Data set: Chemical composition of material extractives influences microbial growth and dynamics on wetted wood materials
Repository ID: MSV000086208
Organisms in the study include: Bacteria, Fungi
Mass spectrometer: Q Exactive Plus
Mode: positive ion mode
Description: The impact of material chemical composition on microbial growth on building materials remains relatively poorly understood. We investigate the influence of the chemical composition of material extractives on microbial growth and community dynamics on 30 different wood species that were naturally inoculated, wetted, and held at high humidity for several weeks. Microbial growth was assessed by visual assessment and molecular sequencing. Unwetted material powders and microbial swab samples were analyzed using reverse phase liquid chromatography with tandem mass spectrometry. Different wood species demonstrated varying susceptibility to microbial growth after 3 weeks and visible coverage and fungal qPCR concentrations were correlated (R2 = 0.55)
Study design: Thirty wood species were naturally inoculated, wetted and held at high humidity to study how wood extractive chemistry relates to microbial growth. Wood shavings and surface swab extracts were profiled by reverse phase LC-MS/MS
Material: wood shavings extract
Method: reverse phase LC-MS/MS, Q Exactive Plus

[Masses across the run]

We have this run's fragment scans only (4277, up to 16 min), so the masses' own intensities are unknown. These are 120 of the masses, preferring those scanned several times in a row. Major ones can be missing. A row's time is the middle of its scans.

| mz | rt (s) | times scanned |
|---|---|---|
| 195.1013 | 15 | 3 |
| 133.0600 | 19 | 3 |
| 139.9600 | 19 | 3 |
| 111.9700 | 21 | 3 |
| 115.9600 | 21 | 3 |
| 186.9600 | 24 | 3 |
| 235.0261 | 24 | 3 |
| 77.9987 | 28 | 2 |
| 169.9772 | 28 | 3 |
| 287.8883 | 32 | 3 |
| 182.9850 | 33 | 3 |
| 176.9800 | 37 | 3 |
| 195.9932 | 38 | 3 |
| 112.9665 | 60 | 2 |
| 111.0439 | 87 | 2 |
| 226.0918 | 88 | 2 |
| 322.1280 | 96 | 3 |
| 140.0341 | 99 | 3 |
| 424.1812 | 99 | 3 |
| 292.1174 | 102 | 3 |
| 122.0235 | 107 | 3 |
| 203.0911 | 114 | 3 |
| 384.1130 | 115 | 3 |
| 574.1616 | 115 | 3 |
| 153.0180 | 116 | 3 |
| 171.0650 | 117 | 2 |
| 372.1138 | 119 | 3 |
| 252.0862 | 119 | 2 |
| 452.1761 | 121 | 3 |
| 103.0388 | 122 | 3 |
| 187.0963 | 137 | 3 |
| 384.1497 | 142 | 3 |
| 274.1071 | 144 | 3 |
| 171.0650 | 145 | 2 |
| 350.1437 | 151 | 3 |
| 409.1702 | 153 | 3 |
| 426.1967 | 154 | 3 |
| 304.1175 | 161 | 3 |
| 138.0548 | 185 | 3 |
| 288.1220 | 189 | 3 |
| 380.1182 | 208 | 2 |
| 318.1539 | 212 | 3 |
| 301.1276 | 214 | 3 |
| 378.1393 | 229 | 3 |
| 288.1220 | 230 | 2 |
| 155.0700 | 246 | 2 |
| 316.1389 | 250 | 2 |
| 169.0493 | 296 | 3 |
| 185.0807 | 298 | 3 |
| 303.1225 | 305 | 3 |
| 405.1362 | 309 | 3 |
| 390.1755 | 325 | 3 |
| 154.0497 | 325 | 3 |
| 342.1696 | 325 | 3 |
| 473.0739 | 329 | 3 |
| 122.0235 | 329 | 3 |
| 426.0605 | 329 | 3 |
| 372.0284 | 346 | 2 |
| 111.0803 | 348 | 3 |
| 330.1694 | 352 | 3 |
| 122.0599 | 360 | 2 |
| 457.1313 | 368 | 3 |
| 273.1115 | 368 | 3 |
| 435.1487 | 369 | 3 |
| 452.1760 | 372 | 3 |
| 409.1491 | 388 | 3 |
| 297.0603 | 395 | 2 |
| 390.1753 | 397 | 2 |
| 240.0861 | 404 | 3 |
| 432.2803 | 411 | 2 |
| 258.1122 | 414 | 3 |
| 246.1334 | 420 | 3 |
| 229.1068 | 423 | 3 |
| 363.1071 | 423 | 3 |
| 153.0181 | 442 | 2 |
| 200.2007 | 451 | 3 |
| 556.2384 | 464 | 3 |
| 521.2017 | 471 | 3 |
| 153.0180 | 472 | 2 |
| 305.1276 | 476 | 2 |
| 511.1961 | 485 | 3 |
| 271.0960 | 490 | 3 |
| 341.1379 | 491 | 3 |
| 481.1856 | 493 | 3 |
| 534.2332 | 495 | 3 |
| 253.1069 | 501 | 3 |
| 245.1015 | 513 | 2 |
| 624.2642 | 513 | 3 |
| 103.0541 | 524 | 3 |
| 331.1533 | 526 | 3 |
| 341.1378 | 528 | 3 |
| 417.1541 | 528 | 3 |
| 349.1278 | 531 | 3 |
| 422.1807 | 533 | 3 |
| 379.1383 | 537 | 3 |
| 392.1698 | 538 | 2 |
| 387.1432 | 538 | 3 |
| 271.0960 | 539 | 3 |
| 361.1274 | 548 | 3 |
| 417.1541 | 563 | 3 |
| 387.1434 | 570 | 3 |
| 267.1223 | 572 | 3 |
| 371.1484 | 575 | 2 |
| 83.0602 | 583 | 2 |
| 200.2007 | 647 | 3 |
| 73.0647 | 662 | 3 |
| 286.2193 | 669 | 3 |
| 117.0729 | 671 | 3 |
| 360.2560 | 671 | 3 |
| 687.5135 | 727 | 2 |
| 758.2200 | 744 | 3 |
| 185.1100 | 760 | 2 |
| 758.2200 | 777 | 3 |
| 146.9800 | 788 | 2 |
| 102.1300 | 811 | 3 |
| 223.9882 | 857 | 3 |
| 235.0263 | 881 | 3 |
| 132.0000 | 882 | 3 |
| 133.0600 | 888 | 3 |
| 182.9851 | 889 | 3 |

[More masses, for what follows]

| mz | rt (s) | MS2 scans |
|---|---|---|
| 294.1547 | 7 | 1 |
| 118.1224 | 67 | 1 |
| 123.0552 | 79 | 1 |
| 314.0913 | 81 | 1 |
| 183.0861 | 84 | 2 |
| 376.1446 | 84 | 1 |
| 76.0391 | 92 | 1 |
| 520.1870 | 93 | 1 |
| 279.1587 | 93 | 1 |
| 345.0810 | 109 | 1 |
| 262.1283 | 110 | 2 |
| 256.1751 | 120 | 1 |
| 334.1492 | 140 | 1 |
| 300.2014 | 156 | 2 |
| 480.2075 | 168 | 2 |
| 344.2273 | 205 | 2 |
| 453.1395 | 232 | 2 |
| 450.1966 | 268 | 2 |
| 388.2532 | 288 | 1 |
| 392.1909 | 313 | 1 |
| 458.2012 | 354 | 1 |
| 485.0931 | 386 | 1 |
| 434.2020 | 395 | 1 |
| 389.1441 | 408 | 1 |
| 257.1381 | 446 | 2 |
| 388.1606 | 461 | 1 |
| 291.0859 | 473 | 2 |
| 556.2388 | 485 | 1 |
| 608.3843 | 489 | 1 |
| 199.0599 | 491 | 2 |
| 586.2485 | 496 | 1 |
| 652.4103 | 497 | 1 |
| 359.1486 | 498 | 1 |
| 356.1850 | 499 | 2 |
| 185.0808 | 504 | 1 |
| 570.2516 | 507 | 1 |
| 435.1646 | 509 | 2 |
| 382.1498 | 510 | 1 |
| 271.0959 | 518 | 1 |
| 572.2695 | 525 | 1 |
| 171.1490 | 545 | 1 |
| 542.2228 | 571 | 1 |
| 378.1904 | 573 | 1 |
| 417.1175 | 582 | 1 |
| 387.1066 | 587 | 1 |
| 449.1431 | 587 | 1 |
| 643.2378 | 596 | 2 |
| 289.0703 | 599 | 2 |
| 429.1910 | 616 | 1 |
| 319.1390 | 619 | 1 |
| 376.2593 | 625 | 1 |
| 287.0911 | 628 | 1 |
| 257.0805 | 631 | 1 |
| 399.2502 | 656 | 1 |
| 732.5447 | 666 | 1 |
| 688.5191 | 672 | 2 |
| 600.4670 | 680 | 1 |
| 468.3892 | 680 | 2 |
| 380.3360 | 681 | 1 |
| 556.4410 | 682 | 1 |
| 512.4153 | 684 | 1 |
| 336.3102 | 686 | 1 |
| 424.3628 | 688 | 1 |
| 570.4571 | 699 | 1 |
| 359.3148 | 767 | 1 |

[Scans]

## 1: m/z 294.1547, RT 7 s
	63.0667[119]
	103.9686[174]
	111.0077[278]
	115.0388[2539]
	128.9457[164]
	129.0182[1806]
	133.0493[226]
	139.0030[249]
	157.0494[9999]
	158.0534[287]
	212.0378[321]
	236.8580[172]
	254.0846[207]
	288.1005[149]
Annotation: Likely Triethyl citrate, CCOC(=O)CC(O)(CC(=O)OCC)C(=O)OCC (C12H20O7, [M+NH4]+). Class: Carboxylic acids and derivatives.
Peaks: 115.0388: C5H7O3+; 129.0182: C5H5O4+; 157.0494: C7H9O4+
Ranked candidates for C12H20O7 [M+NH4]+: Triethyl citrate, CCOC(=O)CC(O)(CC(=O)OCC)C(=O)OCC: 0.87; other: 0.13

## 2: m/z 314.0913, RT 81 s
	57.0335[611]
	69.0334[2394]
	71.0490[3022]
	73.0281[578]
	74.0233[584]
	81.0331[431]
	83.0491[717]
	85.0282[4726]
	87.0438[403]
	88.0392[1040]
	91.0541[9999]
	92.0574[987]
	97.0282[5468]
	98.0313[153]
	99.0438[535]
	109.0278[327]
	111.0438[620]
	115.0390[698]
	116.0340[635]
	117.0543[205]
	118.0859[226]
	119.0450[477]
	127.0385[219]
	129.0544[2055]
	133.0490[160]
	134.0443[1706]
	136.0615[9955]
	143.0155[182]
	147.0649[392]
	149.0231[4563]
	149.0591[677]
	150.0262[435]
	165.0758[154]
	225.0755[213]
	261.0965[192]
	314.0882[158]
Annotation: Tentatively 5'-Deoxy-5'-(methylsulfinyl)adenosine, C[S+]([O-])CC1OC(n2cnc3c(N)ncnc32)C(O)C1O (C11H15N5O4S, [M+H]+).
Peaks: 57.0335: C3H5O+; 69.0334: C4H5O+; 71.0490: C4H7O+; 73.0281: C3H5O2+; 74.0233: C2H4NO2+; 81.0331: C5H5O+; 83.0491: C5H7O+; 85.0282: C4H5O2+; 87.0438: C4H7O2+; 88.0392: C3H6NO2+; 91.0541: C7H7+; 97.0282: C5H5O2+; 99.0438: C5H7O2+; 111.0438: C6H7O2+; 115.0390: C5H7O3+; 116.0340: C4H6NO3+; 119.0450: C3H7N2O3+; 129.0544: C6H9O3+; 134.0443: C4H8NO4+; 136.0615: C5H6N5+; 149.0231: C8H5O3+; 314.0882: C11H16N5O4S+ precursor
Ranked candidates for C11H15N5O4S [M+H]+: 5'-Deoxy-5'-(methylsulfinyl)adenosine, C[S+]([O-])CC1OC(n2cnc3c(N)ncnc32)C(O)C1O: 0.56; other: 0.44

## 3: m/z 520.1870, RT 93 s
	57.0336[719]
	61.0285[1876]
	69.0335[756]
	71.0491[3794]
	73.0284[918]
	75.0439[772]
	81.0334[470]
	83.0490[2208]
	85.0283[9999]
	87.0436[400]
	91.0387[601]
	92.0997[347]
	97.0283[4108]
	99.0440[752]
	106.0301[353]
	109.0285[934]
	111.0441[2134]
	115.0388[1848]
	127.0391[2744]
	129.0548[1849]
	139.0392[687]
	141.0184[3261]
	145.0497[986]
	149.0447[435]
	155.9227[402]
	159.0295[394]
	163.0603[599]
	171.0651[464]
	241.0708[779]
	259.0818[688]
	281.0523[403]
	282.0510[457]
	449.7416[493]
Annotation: [M+NH4]+ of C18H30O16; a weak lead is beta-Fabatriose, CC1OC(OC2C(OC3C(O)OC(C(=O)O)C(O)C3O)OC(CO)C(O)C2O)C(O)C(O)C1O or something close to it. Class: Organooxygen compounds.
Peaks: 57.0336: C3H5O+; 61.0285: C2H5O2+; 69.0335: C4H5O+; 71.0491: C4H7O+; 73.0284: C3H5O2+; 75.0439: C3H7O2+; 81.0334: C5H5O+; 83.0490: C5H7O+; 85.0283: C4H5O2+; 91.0387: C3H7O3+; 97.0283: C5H5O2+; 99.0440: C5H7O2+; 109.0285: C6H5O2+; 111.0441: C6H7O2+; 115.0388: C5H7O3+; 127.0391: C6H7O3+; 129.0548: C6H9O3+; 139.0392: C7H7O3+; 141.0184: C6H5O4+; 145.0497: C6H9O4+; 149.0447: C5H9O5+; 163.0603: C6H11O5+; 171.0651: C8H11O4+; 241.0708: C11H13O6+; 259.0818: C11H15O7+

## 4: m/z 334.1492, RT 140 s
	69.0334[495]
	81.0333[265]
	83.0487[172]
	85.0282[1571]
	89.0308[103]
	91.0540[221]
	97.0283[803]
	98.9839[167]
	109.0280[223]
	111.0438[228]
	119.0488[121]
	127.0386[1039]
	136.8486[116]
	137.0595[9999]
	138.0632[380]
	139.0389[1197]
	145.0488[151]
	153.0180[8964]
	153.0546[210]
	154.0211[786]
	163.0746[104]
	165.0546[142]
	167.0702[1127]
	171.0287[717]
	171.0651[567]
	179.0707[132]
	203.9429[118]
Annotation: [M+NH4]+ of C14H20O8; a weak lead is Hydroxytyrosol 1-O-glucoside, OCC1OC(OCCc2ccc(O)c(O)c2)C(O)C(O)C1O or something close to it.
Peaks: 69.0334: C4H5O+; 85.0282: C4H5O2+; 97.0283: C5H5O2+; 127.0386: C6H7O3+; 137.0595: C8H9O2+; 139.0389: C7H7O3+; 153.0180: C7H5O4+; 167.0702: C9H11O3+; 171.0287: C7H7O5+; 171.0651: C8H11O4+

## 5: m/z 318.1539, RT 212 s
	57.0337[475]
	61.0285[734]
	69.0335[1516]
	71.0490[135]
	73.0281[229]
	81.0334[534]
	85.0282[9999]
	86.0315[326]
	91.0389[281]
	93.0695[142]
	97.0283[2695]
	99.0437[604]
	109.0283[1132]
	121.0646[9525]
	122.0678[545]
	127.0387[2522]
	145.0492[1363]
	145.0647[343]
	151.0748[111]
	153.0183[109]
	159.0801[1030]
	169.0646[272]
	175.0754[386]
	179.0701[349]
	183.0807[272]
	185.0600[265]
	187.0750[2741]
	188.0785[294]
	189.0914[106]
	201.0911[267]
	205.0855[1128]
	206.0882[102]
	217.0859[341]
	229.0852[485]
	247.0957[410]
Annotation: Neutral formula C14H20O7 ([M+NH4]+); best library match Salidroside, SMILES OCC1OC(OCCc2ccc(O)cc2)C(O)C(O)C1O. The isomer 2-[4-(2-hydroxyethyl)phenoxy]-6-(hydroxymethyl)oxane-3,4,5-triol (OCCc1ccc(OC2OC(CO)C(O)C(O)C2O)cc1) fits about as well. Belongs to Organic oxygen compounds / Organooxygen compounds.
Peaks: 57.0337: C3H5O+; 61.0285: C2H5O2+; 69.0335: C4H5O+; 71.0490: C4H7O+; 73.0281: C3H5O2+; 81.0334: C5H5O+; 85.0282: C4H5O2+; 91.0389: C3H7O3+; 97.0283: C5H5O2+; 99.0437: C5H7O2+; 109.0283: C6H5O2+; 121.0646: C8H9O+; 127.0387: C6H7O3+; 145.0492: C6H9O4+; 151.0748: C9H11O2+; 159.0801: C11H11O+; 169.0646: C12H9O+; 175.0754: C11H11O2+; 183.0807: C13H11O+; 185.0600: C12H9O2+; 187.0750: C12H11O2+; 201.0911: C13H13O2+; 205.0855: C12H13O3+; 217.0859: C13H13O3+; 229.0852: C14H13O3+; 247.0957: C14H15O4+

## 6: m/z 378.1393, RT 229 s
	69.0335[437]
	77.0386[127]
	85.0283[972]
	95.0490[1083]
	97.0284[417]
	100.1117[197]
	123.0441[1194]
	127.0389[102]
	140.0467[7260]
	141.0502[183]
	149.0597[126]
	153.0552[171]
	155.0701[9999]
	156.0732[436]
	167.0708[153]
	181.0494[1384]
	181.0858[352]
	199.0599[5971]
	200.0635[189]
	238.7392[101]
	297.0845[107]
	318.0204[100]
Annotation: Glucosyringic acid, COc1cc(C(=O)O)cc(OC)c1OC1OC(CO)C(O)C(O)C1O or a close isomer (C15H20O10, [M+NH4]+). Class: Tannins.
Peaks: 69.0335: C4H5O+; 85.0283: C4H5O2+; 95.0490: C6H7O+; 97.0284: C5H5O2+; 123.0441: C7H7O2+; 140.0467: C7H8O3+•; 155.0701: C8H11O3+; 181.0494: C9H9O4+; 199.0599: C9H11O5+
Ranked candidates for C15H20O10 [M+NH4]+: Glucosyringic acid, COc1cc(C(=O)O)cc(OC)c1OC1OC(CO)C(O)C(O)C1O: 0.40; Benzoic acid + 1O, 2MeO, O-Hex, COc1cc(C(=O)OC2OC(CO)C(O)C(O)C2O)cc(OC)c1O: 0.12; other: 0.48

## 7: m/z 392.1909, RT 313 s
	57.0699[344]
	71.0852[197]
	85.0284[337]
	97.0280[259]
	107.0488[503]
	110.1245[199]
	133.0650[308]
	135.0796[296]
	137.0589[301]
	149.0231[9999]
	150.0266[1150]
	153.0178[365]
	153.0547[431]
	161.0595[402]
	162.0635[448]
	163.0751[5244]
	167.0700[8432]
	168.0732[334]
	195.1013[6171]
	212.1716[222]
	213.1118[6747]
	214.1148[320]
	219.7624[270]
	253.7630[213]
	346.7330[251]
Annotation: [M+NH4]+ of C17H26O9; a weak lead is Dihydrosyringin, COc1cc(CCCO)cc(OC)c1OC1OC(CO)C(O)C(O)C1O or something close to it. Class: Organooxygen compounds.
Peaks: 107.0488: C7H7O+; 149.0231: C8H5O3+; 153.0547: C8H9O3+; 161.0595: C10H9O2+; 163.0751: C10H11O2+; 167.0700: C9H11O3+; 195.1013: C11H15O3+; 213.1118: C11H17O4+

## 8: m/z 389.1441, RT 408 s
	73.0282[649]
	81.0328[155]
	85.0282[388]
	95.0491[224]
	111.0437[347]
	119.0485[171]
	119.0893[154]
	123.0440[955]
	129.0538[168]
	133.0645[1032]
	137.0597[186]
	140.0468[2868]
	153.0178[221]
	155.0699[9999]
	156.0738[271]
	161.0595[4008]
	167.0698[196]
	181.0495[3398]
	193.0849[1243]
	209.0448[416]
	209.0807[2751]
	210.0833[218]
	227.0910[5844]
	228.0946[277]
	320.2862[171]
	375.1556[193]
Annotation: [M+H]+ of C17H24O10; a weak lead is COc1cc(C(=O)CCOC2OC(CO)C(O)C(O)C2O)cc(OC)c1O or something close to it.
Peaks: 73.0282: C3H5O2+; 123.0440: C7H7O2+; 133.0645: C9H9O+; 140.0468: C7H8O3+•; 155.0699: C8H11O3+; 161.0595: C10H9O2+; 181.0495: C9H9O4+; 193.0849: C11H13O3+; 209.0448: C10H9O5+; 209.0807: C11H13O4+; 227.0910: C11H15O5+
Ranked candidates for C17H24O10 [M+H]+: COc1cc(C(=O)CCOC2OC(CO)C(O)C(O)C2O)cc(OC)c1O: 0.21; other: 0.79

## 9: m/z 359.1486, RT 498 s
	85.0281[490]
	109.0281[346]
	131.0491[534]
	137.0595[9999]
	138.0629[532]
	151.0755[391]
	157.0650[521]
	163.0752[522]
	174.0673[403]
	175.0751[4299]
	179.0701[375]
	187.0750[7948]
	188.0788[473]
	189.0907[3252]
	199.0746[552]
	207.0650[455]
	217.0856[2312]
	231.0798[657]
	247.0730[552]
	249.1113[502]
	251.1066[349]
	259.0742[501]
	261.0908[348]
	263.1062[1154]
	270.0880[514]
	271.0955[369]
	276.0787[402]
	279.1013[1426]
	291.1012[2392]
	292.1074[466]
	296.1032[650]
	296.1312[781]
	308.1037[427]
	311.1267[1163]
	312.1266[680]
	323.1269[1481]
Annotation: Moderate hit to pinoresinol, C12COC(c3ccc(O)c(OC)c3)C1COC2c1ccc(O)c(OC)c1; C20H22O6 as [M+H]+. The formula is firmer than the structure. Compound class: Lignans, neolignans and related compounds > Furanoid lignans.
Peaks: 137.0595: C8H9O2+; 151.0755: C9H11O2+; 157.0650: C11H9O+; 175.0751: C11H11O2+; 187.0750: C12H11O2+; 189.0907: C12H13O2+; 199.0746: C13H11O2+; 217.0856: C13H13O3+; 231.0798: C17H11O+; 251.1066: C17H15O2+; 259.0742: C18H11O2+; 263.1062: C18H15O2+; 271.0955: C16H15O4+; 279.1013: C18H15O3+; 291.1012: C19H15O3+; 311.1267: C19H19O4+; 323.1269: C20H19O4+

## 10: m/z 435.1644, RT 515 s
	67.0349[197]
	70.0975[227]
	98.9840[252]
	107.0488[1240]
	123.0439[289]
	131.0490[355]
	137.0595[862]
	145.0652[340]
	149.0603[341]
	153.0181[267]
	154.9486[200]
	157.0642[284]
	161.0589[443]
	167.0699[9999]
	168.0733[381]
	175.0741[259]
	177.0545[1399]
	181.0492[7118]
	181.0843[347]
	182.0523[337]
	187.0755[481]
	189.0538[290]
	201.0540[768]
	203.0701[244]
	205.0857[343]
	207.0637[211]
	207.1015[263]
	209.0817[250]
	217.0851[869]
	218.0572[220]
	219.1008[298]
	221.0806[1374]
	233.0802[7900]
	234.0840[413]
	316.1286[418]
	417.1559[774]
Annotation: [M+H]+ of C22H26O9; a weak lead is Ciwujiatone, COc1cc(C(=O)C2COC(c3cc(OC)c(O)c(OC)c3)C2CO)cc(OC)c1O or something close to it.
Peaks: 107.0488: C7H7O+; 137.0595: C8H9O2+; 161.0589: C10H9O2+; 167.0699: C9H11O3+; 177.0545: C10H9O3+; 181.0492: C9H9O4+; 187.0755: C12H11O2+; 201.0540: C12H9O3+; 217.0851: C13H13O3+; 221.0806: C12H13O4+; 233.0802: C13H13O4+
Ranked candidates for C22H26O9 [M+H]+: Ciwujiatone, COc1cc(C(=O)C2COC(c3cc(OC)c(O)c(OC)c3)C2CO)cc(OC)c1O: 0.22; other: 0.78

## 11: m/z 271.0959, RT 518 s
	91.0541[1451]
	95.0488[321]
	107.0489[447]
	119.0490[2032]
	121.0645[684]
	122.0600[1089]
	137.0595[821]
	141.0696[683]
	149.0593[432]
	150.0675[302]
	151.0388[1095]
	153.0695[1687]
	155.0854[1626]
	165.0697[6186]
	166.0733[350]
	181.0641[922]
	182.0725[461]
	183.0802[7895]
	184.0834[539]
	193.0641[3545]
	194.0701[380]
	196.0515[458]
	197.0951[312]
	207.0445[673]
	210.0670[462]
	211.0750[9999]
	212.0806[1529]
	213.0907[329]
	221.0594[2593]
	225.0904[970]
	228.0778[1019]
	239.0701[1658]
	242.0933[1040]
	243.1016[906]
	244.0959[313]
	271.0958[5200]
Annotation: [M+H]+ of C16H14O4; a weak lead is COc1cc(C=Cc2ccc(O)c(C=O)c2)ccc1O or something close to it. Class: Stilbenes.
Peaks: 91.0541: C7H7+; 107.0489: C7H7O+; 119.0490: C8H7O+; 121.0645: C8H9O+; 137.0595: C8H9O2+; 141.0696: C11H9+; 149.0593: C9H9O2+; 151.0388: C8H7O3+; 153.0695: C12H9+; 155.0854: C12H11+; 165.0697: C13H9+; 181.0641: C13H9O+; 183.0802: C13H11O+; 193.0641: C14H9O+; 211.0750: C14H11O2+; 221.0594: C15H9O2+; 225.0904: C15H13O2+; 228.0778: C14H12O3+•; 239.0701: C15H11O3+; 242.0933: C15H14O3+•; 243.1016: C15H15O3+; 271.0958: C16H15O4+ precursor
Ranked candidates for C16H14O4 [M+H]+: COc1cc(C=Cc2ccc(O)c(C=O)c2)ccc1O: 0.12; COc1cc(C=Cc2ccc(O)cc2)cc(C=O)c1O (in silico): 0.05; other: 0.83

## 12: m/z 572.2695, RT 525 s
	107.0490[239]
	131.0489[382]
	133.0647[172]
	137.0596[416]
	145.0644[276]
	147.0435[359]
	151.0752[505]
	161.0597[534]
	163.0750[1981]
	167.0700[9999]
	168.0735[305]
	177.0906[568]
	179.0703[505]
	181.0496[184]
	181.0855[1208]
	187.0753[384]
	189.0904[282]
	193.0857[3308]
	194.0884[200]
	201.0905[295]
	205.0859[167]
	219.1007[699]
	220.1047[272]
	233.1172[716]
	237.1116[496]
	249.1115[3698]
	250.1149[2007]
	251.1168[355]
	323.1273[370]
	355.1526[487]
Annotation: [M+NH4]+ of C27H38O12; a weak lead is Ssioriside, COc1cc(CC(CO)C(COC2OCC(O)C(O)C2O)Cc2cc(OC)c(O)c(OC)c2)cc(OC)c1O or something close to it. Class: Lignan glycosides.
Peaks: 137.0596: C8H9O2+; 151.0752: C9H11O2+; 161.0597: C10H9O2+; 163.0750: C10H11O2+; 167.0700: C9H11O3+; 177.0906: C11H13O2+; 179.0703: C10H11O3+; 181.0855: C10H13O3+; 193.0857: C11H13O3+; 219.1007: C13H15O3+; 233.1172: C14H17O3+; 237.1116: C13H17O4+; 249.1115: C14H17O4+

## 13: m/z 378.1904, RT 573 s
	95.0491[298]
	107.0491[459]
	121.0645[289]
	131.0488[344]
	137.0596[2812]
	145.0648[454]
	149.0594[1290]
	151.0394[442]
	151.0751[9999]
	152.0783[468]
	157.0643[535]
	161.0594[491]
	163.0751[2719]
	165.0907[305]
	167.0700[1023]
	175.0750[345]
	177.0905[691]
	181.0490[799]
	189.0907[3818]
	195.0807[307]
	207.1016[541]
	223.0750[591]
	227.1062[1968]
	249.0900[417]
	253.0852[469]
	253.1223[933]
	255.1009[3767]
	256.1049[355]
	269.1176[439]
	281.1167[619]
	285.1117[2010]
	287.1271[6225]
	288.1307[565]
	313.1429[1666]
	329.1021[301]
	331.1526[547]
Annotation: [M+NH4]+ of C20H24O6; a weak lead is Dihydrodehydrodiconiferyl alcohol, COc1cc(C2Oc3c(OC)cc(CCCO)cc3C2CO)ccc1O or something close to it.
Peaks: 107.0491: C7H7O+; 137.0596: C8H9O2+; 145.0648: C10H9O+; 149.0594: C9H9O2+; 151.0394: C8H7O3+; 151.0751: C9H11O2+; 157.0643: C11H9O+; 161.0594: C10H9O2+; 163.0751: C10H11O2+; 167.0700: C9H11O3+; 177.0905: C11H13O2+; 181.0490: C9H9O4+; 189.0907: C12H13O2+; 207.1016: C12H15O3+; 227.1062: C15H15O2+; 249.0900: C17H13O2+; 253.1223: C17H17O2+; 269.1176: C17H17O3+; 281.1167: C18H17O3+; 285.1117: C17H17O4+; 287.1271: C17H19O4+; 313.1429: C19H21O4+; 331.1526: C19H23O5+
Ranked candidates for C20H24O6 [M+NH4]+: Dihydrodehydrodiconiferyl alcohol, COc1cc(C2Oc3c(OC)cc(CCCO)cc3C2CO)ccc1O: 0.36; COc1cc(C2Oc3c(OC)cc(C(O)C(C)O)cc3C2C)ccc1O: 0.06; other: 0.58

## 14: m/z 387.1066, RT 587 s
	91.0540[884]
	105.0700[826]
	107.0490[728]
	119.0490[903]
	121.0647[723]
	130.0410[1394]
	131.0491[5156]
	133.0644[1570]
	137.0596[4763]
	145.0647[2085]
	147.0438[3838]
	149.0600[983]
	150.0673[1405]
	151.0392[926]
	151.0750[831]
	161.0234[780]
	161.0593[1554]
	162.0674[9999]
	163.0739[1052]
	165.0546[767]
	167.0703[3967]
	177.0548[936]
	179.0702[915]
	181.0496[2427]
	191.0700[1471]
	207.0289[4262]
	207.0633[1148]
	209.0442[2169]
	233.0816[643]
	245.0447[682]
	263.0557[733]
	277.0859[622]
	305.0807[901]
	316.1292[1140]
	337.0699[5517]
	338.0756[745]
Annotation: [M+H]+ of C20H18O8; a weak lead is Cleomiscosin B, COc1cc(C2Oc3c(c(OC)cc4ccc(=O)oc34)OC2CO)ccc1O or something close to it. Class: Coumarinolignans.
Peaks: 91.0540: C7H7+; 105.0700: C8H9+; 107.0490: C7H7O+; 119.0490: C8H7O+; 121.0647: C8H9O+; 130.0410: C9H6O+•; 131.0491: C9H7O+; 133.0644: C9H9O+; 137.0596: C8H9O2+; 145.0647: C10H9O+; 147.0438: C9H7O2+; 149.0600: C9H9O2+; 150.0673: C9H10O2+•; 151.0392: C8H7O3+; 151.0750: C9H11O2+; 161.0234: C9H5O3+; 161.0593: C10H9O2+; 162.0674: C10H10O2+•; 165.0546: C9H9O3+; 167.0703: C9H11O3+; 177.0548: C10H9O3+; 179.0702: C10H11O3+; 181.0496: C9H9O4+; 191.0700: C11H11O3+; 207.0289: C10H7O5+; 209.0442: C10H9O5+; 245.0447: C13H9O5+; 263.0557: C13H11O6+; 277.0859: C18H13O3+; 305.0807: C19H13O4+; 337.0699: C19H13O6+
Ranked candidates for C20H18O8 [M+H]+: Cleomiscosin B, COc1cc(C2Oc3c(c(OC)cc4ccc(=O)oc34)OC2CO)ccc1O: 0.36; Cleomiscosin A, COc1cc(C2Oc3c(OC)cc4ccc(=O)oc4c3OC2CO)ccc1O: 0.23; COc1ccc(C2Oc3c(OC)cc4ccc(=O)oc4c3OC2CO)cc1O: 0.06; other: 0.35

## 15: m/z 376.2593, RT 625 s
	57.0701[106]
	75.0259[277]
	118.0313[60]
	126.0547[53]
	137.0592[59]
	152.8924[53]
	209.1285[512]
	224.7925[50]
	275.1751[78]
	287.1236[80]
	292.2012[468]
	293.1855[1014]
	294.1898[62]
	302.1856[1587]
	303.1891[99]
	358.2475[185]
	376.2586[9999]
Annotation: Likely CC(C)(C)C(=O)Nc1cc(NC(=O)C(C)(C)C)cc(NC(=O)C(C)(C)C)c1 (C21H33N3O3, [M+H]+). Class: Benzene and substituted derivatives.
Peaks: 57.0701: C4H9+ from *C(C)(C)C; 209.1285: C11H17N2O2+; 275.1751: C16H23N2O2+ from *c1cc(NC(=O)C(C)(C)C)cc(NC(=O)C(C)(C)C)c1; 292.2012: C16H26N3O2+ from *Nc1cc(NC(=O)C(C)(C)C)cc(NC(=O)C(C)(C)C)c1; 293.1855: C16H25N2O3+; 302.1856: C17H24N3O2+; 358.2475: C21H32N3O2+; 376.2586: C21H34N3O3+ precursor
Ranked candidates for C21H33N3O3 [M+H]+: CC(C)(C)C(=O)Nc1cc(NC(=O)C(C)(C)C)cc(NC(=O)C(C)(C)C)c1: 0.76; other: 0.24

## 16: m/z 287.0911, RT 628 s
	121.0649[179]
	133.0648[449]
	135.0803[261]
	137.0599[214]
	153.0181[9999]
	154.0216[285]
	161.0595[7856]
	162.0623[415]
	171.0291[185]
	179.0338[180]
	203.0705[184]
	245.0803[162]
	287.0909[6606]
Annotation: Putatively isosakuranetin (C16H14O5, [M+H]+): COc1ccc(C2CC(=O)c3c(O)cc(O)cc3O2)cc1. Class: Flavonoids.
Peaks: 121.0649: C8H9O+; 133.0648: C9H9O+; 135.0803: C9H11O+; 137.0599: C8H9O2+; 153.0181: C7H5O4+; 161.0595: C10H9O2+; 171.0291: C7H7O5+; 179.0338: C9H7O4+ from *C1CC(=O)c2c(O)cc(O)cc2O1; 203.0705: C12H11O3+; 287.0909: C16H15O5+ precursor

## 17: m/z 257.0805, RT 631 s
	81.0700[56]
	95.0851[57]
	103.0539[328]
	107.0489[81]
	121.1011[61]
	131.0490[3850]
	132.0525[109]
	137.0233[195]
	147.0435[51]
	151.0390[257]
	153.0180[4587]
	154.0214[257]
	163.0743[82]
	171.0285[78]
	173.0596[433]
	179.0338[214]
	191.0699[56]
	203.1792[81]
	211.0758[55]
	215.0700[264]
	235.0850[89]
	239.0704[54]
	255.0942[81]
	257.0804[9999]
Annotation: C15H12O4, seen as [M+H]+. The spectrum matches Pinocembrin, c1c(O)cc(O)c2c1OC(c1ccccc1)CC2=O (MSI level 2). Class: Flavonoids.
Peaks: 103.0539: C8H7+; 107.0489: C7H7O+; 131.0490: C9H7O+; 151.0390: C8H7O3+; 153.0180: C7H5O4+; 173.0596: C11H9O2+; 179.0338: C9H7O4+ from *C1CC(=O)c2c(O)cc(O)cc2O1; 191.0699: C11H11O3+; 215.0700: C13H11O3+; 257.0804: C15H13O4+ precursor

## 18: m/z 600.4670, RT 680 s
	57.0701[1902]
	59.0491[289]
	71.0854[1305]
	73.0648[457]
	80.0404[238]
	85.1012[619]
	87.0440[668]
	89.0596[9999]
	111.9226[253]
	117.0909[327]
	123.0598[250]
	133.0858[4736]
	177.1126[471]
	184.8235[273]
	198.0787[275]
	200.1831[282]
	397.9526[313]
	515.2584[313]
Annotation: Neutral formula C30H62O10 ([M+NH4]+); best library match Polidocanol, SMILES C(COCCOCCOCCOCCOCCCCCCCCCCCC)OCCOCCOCCOCCO. Branching and double-bond position are not determined by this spectrum. Compound class: Organooxygen compounds.
Peaks: 57.0701: C4H9+; 71.0854: C5H11+; 73.0648: C4H9O+; 85.1012: C6H13+; 89.0596: C4H9O2+; 117.0909: C6H13O2+; 133.0858: C6H13O3+; 177.1126: C8H17O4+

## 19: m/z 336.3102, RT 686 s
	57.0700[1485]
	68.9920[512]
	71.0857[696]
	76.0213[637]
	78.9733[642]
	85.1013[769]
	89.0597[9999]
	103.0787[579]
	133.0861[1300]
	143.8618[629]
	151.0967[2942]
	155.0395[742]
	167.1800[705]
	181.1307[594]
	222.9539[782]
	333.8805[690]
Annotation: Likely Triethylene Glycol Monododecyl Ether, CCCCCCCCCCCCOCCOCCOCCO or a close isomer (C18H38O4, [M+NH4]+). Class: Organooxygen compounds.
Peaks: 57.0700: C4H9+; 71.0857: C5H11+; 85.1013: C6H13+; 151.0967: C6H15O4+; 167.1800: C12H23+

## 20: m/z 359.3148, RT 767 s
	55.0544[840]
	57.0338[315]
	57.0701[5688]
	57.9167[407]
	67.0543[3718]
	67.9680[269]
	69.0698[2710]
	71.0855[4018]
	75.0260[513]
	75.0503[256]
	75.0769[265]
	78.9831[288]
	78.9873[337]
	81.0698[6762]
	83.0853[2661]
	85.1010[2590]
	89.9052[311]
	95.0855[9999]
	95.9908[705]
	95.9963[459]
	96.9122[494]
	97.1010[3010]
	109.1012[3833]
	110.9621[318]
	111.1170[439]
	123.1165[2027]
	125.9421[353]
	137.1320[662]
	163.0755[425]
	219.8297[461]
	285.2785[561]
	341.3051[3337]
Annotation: [M+H]+ of MG 18:0, C21H42O4; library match, given at the level the spectrum supports. Class: monoacylglycerol.
Peaks: 55.0544: C4H7+; 57.0338: C3H5O+; 57.0701: C4H9+; 67.0543: C5H7+; 69.0698: C5H9+; 71.0855: C5H11+; 81.0698: C6H9+; 83.0853: C6H11+; 85.1010: C6H13+; 95.0855: C7H11+; 97.1010: C7H13+; 109.1012: C8H13+; 111.1170: C8H15+; 123.1165: C9H15+; 137.1320: C10H17+; 285.2785: C18H37O2+; 341.3051: C21H41O3+

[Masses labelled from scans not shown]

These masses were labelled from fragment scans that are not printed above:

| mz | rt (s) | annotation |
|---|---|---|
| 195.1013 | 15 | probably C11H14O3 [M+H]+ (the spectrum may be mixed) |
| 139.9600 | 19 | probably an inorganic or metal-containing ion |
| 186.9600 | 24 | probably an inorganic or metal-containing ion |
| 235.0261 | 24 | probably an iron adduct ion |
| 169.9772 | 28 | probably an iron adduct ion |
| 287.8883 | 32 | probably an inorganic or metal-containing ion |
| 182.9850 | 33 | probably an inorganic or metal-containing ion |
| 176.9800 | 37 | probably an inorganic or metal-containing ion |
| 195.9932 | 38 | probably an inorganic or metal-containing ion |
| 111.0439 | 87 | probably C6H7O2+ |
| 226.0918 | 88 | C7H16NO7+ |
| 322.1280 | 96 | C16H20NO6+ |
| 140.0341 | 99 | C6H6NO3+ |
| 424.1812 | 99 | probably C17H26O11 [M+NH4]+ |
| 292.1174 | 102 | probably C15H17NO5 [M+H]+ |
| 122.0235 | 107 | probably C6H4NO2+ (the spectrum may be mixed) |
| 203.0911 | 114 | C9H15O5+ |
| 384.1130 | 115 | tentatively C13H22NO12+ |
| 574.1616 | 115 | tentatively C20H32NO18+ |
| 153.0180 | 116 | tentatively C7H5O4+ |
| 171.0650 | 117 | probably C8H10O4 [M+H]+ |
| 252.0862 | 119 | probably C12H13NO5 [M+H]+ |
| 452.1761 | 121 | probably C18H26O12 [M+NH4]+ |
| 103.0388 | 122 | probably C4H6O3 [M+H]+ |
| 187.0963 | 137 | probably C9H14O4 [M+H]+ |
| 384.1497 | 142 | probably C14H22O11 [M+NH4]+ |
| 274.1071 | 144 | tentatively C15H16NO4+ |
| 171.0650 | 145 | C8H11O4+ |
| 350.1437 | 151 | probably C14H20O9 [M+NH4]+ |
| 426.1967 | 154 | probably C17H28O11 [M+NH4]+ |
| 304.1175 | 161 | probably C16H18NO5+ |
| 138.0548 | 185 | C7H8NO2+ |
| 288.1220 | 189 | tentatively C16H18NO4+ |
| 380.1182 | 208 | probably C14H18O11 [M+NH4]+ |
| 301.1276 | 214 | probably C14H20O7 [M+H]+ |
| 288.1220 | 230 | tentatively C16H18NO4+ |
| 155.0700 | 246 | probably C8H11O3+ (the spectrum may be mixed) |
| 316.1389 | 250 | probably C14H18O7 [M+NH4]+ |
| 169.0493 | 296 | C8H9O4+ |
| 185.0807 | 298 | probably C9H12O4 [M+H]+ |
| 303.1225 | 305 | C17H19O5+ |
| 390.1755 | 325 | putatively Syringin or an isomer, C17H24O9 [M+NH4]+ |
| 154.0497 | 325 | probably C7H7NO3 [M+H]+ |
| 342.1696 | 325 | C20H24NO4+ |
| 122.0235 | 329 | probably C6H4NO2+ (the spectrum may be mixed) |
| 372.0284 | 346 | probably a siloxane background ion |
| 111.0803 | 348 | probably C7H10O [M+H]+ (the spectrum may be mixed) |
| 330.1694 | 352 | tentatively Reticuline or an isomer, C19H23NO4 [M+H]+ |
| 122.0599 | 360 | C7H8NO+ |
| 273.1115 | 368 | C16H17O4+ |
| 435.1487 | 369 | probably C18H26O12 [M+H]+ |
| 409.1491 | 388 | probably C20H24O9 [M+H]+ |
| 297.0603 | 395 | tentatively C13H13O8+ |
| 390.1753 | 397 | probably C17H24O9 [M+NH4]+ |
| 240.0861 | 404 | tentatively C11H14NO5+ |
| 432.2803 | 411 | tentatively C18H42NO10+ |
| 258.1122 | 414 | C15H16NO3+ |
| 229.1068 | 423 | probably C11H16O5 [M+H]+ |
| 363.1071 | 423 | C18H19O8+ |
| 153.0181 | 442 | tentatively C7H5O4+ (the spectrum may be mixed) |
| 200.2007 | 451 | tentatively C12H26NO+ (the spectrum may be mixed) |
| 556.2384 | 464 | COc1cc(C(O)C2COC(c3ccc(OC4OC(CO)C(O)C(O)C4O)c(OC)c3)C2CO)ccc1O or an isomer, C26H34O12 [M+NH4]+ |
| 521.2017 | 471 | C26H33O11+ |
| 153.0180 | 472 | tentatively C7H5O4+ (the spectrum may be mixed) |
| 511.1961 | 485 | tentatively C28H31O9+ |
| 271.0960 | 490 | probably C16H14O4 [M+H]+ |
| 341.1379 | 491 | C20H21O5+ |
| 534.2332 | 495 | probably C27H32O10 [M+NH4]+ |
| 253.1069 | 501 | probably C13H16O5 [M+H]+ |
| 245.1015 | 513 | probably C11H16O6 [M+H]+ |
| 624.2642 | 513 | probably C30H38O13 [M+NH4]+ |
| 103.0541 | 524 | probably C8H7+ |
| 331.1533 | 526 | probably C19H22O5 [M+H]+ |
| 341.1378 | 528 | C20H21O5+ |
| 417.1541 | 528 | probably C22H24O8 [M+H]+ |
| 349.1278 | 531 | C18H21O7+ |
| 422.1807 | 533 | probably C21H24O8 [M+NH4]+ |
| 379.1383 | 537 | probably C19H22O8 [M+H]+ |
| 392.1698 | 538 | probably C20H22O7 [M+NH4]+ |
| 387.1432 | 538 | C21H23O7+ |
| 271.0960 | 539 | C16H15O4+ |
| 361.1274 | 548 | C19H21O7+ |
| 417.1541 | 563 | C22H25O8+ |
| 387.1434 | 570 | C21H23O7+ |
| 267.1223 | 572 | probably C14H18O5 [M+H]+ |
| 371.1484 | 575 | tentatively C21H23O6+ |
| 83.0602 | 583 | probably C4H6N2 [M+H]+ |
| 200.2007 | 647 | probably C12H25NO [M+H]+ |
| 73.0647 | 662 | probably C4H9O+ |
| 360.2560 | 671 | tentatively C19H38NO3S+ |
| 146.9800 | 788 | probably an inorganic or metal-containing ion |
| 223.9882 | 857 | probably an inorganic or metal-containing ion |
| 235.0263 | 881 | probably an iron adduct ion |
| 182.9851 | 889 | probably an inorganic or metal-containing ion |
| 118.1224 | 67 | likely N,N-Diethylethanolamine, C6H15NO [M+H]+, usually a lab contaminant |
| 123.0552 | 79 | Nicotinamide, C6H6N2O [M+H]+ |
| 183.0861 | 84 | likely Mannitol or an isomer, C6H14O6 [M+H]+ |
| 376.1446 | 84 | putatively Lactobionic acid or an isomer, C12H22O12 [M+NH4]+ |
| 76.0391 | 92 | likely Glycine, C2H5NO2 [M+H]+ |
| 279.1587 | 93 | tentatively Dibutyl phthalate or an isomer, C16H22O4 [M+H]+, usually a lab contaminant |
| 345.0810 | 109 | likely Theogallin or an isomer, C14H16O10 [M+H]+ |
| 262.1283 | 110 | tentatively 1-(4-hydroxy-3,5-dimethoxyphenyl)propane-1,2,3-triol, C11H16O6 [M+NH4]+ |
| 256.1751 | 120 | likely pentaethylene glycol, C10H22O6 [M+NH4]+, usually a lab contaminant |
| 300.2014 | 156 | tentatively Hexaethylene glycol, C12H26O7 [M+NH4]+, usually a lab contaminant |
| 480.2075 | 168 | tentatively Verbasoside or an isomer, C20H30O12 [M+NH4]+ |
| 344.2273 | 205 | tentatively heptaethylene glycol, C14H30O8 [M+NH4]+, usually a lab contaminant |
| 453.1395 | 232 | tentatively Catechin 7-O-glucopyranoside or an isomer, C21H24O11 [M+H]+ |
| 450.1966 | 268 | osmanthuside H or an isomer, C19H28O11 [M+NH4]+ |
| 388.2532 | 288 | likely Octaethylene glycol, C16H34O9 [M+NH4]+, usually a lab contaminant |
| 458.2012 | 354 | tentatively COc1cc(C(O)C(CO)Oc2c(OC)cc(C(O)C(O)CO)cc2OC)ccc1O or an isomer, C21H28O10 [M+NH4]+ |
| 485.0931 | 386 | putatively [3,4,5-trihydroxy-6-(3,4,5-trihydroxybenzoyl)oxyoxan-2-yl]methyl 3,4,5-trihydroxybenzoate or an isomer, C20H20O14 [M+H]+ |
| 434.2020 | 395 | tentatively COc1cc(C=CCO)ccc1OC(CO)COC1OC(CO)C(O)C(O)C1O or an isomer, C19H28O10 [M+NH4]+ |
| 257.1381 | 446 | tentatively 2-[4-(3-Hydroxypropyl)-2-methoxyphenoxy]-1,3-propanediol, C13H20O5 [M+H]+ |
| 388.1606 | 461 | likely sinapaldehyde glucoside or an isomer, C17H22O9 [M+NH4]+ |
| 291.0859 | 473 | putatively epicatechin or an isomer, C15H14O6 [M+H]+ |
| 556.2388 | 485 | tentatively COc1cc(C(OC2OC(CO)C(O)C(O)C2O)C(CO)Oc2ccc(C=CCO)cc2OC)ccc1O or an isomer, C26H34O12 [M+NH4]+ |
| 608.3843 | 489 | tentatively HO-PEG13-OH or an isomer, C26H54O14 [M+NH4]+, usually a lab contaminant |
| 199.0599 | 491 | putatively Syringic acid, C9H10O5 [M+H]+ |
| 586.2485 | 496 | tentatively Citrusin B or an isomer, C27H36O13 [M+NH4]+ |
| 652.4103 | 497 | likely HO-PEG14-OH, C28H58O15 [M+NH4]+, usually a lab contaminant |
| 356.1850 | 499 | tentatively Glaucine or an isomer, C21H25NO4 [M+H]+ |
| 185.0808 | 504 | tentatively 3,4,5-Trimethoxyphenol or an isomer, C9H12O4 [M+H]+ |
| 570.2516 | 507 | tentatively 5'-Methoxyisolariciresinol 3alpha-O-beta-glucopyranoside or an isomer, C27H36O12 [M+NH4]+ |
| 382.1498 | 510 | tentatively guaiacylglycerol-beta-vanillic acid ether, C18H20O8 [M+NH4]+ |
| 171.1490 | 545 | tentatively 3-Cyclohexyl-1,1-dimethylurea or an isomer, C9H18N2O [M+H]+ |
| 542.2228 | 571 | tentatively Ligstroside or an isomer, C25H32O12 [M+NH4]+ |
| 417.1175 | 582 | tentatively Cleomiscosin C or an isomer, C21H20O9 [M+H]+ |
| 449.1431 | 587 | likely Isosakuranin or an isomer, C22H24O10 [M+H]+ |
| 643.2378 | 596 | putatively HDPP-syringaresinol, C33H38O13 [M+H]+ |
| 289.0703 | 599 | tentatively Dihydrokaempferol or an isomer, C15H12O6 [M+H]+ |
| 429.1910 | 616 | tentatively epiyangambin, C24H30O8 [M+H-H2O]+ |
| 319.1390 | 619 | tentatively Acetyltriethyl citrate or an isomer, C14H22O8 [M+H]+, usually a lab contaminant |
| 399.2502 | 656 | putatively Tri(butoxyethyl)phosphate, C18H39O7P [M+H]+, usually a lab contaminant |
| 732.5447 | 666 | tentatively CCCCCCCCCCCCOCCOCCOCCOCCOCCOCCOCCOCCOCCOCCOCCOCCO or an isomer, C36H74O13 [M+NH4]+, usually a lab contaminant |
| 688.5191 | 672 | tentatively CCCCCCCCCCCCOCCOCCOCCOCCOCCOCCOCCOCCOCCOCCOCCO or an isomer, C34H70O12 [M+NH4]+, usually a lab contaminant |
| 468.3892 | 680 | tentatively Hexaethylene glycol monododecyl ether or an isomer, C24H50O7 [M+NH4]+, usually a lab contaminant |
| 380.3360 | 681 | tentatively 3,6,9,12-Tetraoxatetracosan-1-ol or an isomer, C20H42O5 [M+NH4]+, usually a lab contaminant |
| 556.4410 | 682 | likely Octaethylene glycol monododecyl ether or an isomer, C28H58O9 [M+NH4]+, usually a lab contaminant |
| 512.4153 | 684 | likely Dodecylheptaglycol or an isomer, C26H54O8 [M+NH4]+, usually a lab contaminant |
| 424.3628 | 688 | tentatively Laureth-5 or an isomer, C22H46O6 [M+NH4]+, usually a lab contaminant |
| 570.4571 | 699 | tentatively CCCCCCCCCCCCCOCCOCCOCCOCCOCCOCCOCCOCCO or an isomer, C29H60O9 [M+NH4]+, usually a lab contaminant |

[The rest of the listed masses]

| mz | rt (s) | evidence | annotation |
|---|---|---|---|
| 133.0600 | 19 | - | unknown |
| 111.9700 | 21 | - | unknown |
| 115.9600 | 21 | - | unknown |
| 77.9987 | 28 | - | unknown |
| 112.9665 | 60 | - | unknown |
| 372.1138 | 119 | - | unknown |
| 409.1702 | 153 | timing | probably [M+H]+ of the molecule that gives 426.1967 (C17H28O11) |
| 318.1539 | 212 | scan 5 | putatively Salidroside or an isomer, C14H20O7 [M+NH4]+ |
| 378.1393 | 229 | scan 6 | Glucosyringic acid or an isomer, C15H20O10 [M+NH4]+ |
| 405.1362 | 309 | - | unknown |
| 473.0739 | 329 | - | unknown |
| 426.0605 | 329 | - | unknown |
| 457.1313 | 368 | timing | probably [M+Na]+ of the molecule that gives 435.1487 (C18H26O12) |
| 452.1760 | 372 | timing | probably [M+NH4]+ of the molecule that gives 435.1487 (C18H26O12) |
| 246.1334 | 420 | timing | probably [M+NH4]+ of the molecule that gives 229.1068 (C11H16O5) |
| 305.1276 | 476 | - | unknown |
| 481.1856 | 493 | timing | probably [M+H-2H2O]+ of the molecule that gives 534.2332 (C27H32O10) |
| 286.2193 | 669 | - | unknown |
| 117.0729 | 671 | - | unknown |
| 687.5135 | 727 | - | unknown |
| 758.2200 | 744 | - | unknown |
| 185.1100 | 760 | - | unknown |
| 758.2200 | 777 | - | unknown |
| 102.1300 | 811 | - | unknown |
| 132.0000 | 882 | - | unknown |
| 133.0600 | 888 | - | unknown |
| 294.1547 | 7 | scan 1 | likely Triethyl citrate, C12H20O7 [M+NH4]+, usually a lab contaminant |
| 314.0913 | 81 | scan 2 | tentatively 5'-Deoxy-5'-(methylsulfinyl)adenosine, C11H15N5O4S [M+H]+ |
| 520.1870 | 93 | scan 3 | tentatively beta-Fabatriose or an isomer, C18H30O16 [M+NH4]+ |
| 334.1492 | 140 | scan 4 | tentatively Hydroxytyrosol 1-O-glucoside or an isomer, C14H20O8 [M+NH4]+ |
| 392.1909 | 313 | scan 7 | tentatively Dihydrosyringin or an isomer, C17H26O9 [M+NH4]+ |
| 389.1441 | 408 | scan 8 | tentatively COc1cc(C(=O)CCOC2OC(CO)C(O)C(O)C2O)cc(OC)c1O or an isomer, C17H24O10 [M+H]+ |
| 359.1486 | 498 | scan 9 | tentatively pinoresinol or an isomer, C20H22O6 [M+H]+ |
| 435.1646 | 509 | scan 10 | tentatively Ciwujiatone or an isomer, C22H26O9 [M+H]+ |
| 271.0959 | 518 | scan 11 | tentatively COc1cc(C=Cc2ccc(O)c(C=O)c2)ccc1O or an isomer, C16H14O4 [M+H]+ |
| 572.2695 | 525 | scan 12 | tentatively Ssioriside or an isomer, C27H38O12 [M+NH4]+ |
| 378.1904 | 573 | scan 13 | tentatively Dihydrodehydrodiconiferyl alcohol or an isomer, C20H24O6 [M+NH4]+ |
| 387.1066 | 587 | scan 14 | tentatively Cleomiscosin B or an isomer, C20H18O8 [M+H]+ |
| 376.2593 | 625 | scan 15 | likely CC(C)(C)C(=O)Nc1cc(NC(=O)C(C)(C)C)cc(NC(=O)C(C)(C)C)c1, C21H33N3O3 [M+H]+, usually a lab contaminant |
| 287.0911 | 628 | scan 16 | putatively isosakuranetin, C16H14O5 [M+H]+ |
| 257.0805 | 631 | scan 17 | putatively Pinocembrin, C15H12O4 [M+H]+ |
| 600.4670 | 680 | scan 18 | putatively Polidocanol or an isomer, C30H62O10 [M+NH4]+, usually a lab contaminant |
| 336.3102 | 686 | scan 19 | likely Triethylene Glycol Monododecyl Ether or an isomer, C18H38O4 [M+NH4]+, usually a lab contaminant |
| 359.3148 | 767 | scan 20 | putatively MG 18:0, C21H42O4 [M+H]+ |

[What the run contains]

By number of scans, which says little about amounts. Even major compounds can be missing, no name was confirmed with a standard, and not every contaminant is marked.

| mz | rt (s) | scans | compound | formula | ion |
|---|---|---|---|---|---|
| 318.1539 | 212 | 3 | putatively Salidroside or an isomer | C14H20O7 | [M+NH4]+ |
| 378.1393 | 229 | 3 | Glucosyringic acid or an isomer | C15H20O10 | [M+NH4]+ |
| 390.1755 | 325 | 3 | putatively Syringin or an isomer | C17H24O9 | [M+NH4]+ |
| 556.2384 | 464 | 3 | COc1cc(C(O)C2COC(c3ccc(OC4OC(CO)C(O)C(O)C4O)c(OC)c3)C2CO)ccc1O or an isomer | C26H34O12 | [M+NH4]+ |
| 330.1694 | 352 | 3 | tentatively Reticuline or an isomer | C19H23NO4 | [M+H]+ |
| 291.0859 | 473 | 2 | putatively epicatechin or an isomer | C15H14O6 | [M+H]+ |
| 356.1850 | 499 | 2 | tentatively Glaucine or an isomer | C21H25NO4 | [M+H]+ |
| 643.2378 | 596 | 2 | putatively HDPP-syringaresinol | C33H38O13 | [M+H]+ |
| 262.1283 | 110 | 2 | tentatively 1-(4-hydroxy-3,5-dimethoxyphenyl)propane-1,2,3-triol | C11H16O6 | [M+NH4]+ |
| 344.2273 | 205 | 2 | tentatively heptaethylene glycol, usually a lab contaminant | C14H30O8 | [M+NH4]+ |
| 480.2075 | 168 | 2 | tentatively Verbasoside or an isomer | C20H30O12 | [M+NH4]+ |
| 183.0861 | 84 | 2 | likely Mannitol or an isomer | C6H14O6 | [M+H]+ |
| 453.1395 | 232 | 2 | tentatively Catechin 7-O-glucopyranoside or an isomer | C21H24O11 | [M+H]+ |
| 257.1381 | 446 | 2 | tentatively 2-[4-(3-Hydroxypropyl)-2-methoxyphenoxy]-1,3-propanediol | C13H20O5 | [M+H]+ |
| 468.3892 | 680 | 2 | tentatively Hexaethylene glycol monododecyl ether or an isomer, usually a lab contaminant | C24H50O7 | [M+NH4]+ |
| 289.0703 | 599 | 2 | tentatively Dihydrokaempferol or an isomer | C15H12O6 | [M+H]+ |
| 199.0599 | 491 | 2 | putatively Syringic acid | C9H10O5 | [M+H]+ |
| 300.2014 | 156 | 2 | tentatively Hexaethylene glycol, usually a lab contaminant | C12H26O7 | [M+NH4]+ |
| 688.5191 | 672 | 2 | tentatively CCCCCCCCCCCCOCCOCCOCCOCCOCCOCCOCCOCCOCCOCCOCCO or an isomer, usually a lab contaminant | C34H70O12 | [M+NH4]+ |
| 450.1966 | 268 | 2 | osmanthuside H or an isomer | C19H28O11 | [M+NH4]+ |
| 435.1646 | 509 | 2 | tentatively Ciwujiatone or an isomer | C22H26O9 | [M+H]+ |
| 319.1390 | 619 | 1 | tentatively Acetyltriethyl citrate or an isomer, usually a lab contaminant | C14H22O8 | [M+H]+ |
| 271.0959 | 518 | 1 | tentatively COc1cc(C=Cc2ccc(O)c(C=O)c2)ccc1O or an isomer | C16H14O4 | [M+H]+ |
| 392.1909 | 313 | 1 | tentatively Dihydrosyringin or an isomer | C17H26O9 | [M+NH4]+ |
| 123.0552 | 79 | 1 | Nicotinamide | C6H6N2O | [M+H]+ |
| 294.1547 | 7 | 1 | likely Triethyl citrate, usually a lab contaminant | C12H20O7 | [M+NH4]+ |
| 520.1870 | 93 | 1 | tentatively beta-Fabatriose or an isomer | C18H30O16 | [M+NH4]+ |
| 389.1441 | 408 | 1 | tentatively COc1cc(C(=O)CCOC2OC(CO)C(O)C(O)C2O)cc(OC)c1O or an isomer | C17H24O10 | [M+H]+ |
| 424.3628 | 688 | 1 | tentatively Laureth-5 or an isomer, usually a lab contaminant | C22H46O6 | [M+NH4]+ |
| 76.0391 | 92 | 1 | likely Glycine | C2H5NO2 | [M+H]+ |
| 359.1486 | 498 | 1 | tentatively pinoresinol or an isomer | C20H22O6 | [M+H]+ |
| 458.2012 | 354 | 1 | tentatively COc1cc(C(O)C(CO)Oc2c(OC)cc(C(O)C(O)CO)cc2OC)ccc1O or an isomer | C21H28O10 | [M+NH4]+ |
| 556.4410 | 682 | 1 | likely Octaethylene glycol monododecyl ether or an isomer, usually a lab contaminant | C28H58O9 | [M+NH4]+ |
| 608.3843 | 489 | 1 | tentatively HO-PEG13-OH or an isomer, usually a lab contaminant | C26H54O14 | [M+NH4]+ |
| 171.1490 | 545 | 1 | tentatively 3-Cyclohexyl-1,1-dimethylurea or an isomer | C9H18N2O | [M+H]+ |
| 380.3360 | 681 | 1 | tentatively 3,6,9,12-Tetraoxatetracosan-1-ol or an isomer, usually a lab contaminant | C20H42O5 | [M+NH4]+ |
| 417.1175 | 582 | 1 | tentatively Cleomiscosin C or an isomer | C21H20O9 | [M+H]+ |
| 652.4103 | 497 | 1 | likely HO-PEG14-OH, usually a lab contaminant | C28H58O15 | [M+NH4]+ |
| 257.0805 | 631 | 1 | putatively Pinocembrin | C15H12O4 | [M+H]+ |
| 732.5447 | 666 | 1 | tentatively CCCCCCCCCCCCOCCOCCOCCOCCOCCOCCOCCOCCOCCOCCOCCOCCO or an isomer, usually a lab contaminant | C36H74O13 | [M+NH4]+ |
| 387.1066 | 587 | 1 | tentatively Cleomiscosin B or an isomer | C20H18O8 | [M+H]+ |
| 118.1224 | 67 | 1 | likely N,N-Diethylethanolamine, usually a lab contaminant | C6H15NO | [M+H]+ |
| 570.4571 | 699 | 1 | tentatively CCCCCCCCCCCCCOCCOCCOCCOCCOCCOCCOCCOCCO or an isomer, usually a lab contaminant | C29H60O9 | [M+NH4]+ |
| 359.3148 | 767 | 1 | putatively MG 18:0 | C21H42O4 | [M+H]+ |
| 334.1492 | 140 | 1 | tentatively Hydroxytyrosol 1-O-glucoside or an isomer | C14H20O8 | [M+NH4]+ |
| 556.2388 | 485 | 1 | tentatively COc1cc(C(OC2OC(CO)C(O)C(O)C2O)C(CO)Oc2ccc(C=CCO)cc2OC)ccc1O or an isomer | C26H34O12 | [M+NH4]+ |
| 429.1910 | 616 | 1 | tentatively epiyangambin | C24H30O8 | [M+H-H2O]+ |
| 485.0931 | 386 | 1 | putatively [3,4,5-trihydroxy-6-(3,4,5-trihydroxybenzoyl)oxyoxan-2-yl]methyl 3,4,5-trihydroxybenzoate or an isomer | C20H20O14 | [M+H]+ |
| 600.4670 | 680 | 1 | putatively Polidocanol or an isomer, usually a lab contaminant | C30H62O10 | [M+NH4]+ |
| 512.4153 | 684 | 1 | likely Dodecylheptaglycol or an isomer, usually a lab contaminant | C26H54O8 | [M+NH4]+ |
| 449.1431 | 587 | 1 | likely Isosakuranin or an isomer | C22H24O10 | [M+H]+ |
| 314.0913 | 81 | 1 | tentatively 5'-Deoxy-5'-(methylsulfinyl)adenosine | C11H15N5O4S | [M+H]+ |
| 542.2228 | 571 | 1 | tentatively Ligstroside or an isomer | C25H32O12 | [M+NH4]+ |
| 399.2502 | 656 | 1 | putatively Tri(butoxyethyl)phosphate, usually a lab contaminant | C18H39O7P | [M+H]+ |
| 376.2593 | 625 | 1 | likely CC(C)(C)C(=O)Nc1cc(NC(=O)C(C)(C)C)cc(NC(=O)C(C)(C)C)c1, usually a lab contaminant | C21H33N3O3 | [M+H]+ |
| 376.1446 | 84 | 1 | putatively Lactobionic acid or an isomer | C12H22O12 | [M+NH4]+ |
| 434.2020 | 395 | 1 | tentatively COc1cc(C=CCO)ccc1OC(CO)COC1OC(CO)C(O)C(O)C1O or an isomer | C19H28O10 | [M+NH4]+ |
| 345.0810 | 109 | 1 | likely Theogallin or an isomer | C14H16O10 | [M+H]+ |
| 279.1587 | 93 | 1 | tentatively Dibutyl phthalate or an isomer, usually a lab contaminant | C16H22O4 | [M+H]+ |
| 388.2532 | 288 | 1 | likely Octaethylene glycol, usually a lab contaminant | C16H34O9 | [M+NH4]+ |
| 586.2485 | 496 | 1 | tentatively Citrusin B or an isomer | C27H36O13 | [M+NH4]+ |
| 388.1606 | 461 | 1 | likely sinapaldehyde glucoside or an isomer | C17H22O9 | [M+NH4]+ |
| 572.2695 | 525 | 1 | tentatively Ssioriside or an isomer | C27H38O12 | [M+NH4]+ |
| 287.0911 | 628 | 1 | putatively isosakuranetin | C16H14O5 | [M+H]+ |
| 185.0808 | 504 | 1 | tentatively 3,4,5-Trimethoxyphenol or an isomer | C9H12O4 | [M+H]+ |
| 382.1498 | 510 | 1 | tentatively guaiacylglycerol-beta-vanillic acid ether | C18H20O8 | [M+NH4]+ |
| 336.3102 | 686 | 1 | likely Triethylene Glycol Monododecyl Ether or an isomer, usually a lab contaminant | C18H38O4 | [M+NH4]+ |
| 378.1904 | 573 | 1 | tentatively Dihydrodehydrodiconiferyl alcohol or an isomer | C20H24O6 | [M+NH4]+ |
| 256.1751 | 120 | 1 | likely pentaethylene glycol, usually a lab contaminant | C10H22O6 | [M+NH4]+ |
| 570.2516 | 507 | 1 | tentatively 5'-Methoxyisolariciresinol 3alpha-O-beta-glucopyranoside or an isomer | C27H36O12 | [M+NH4]+ |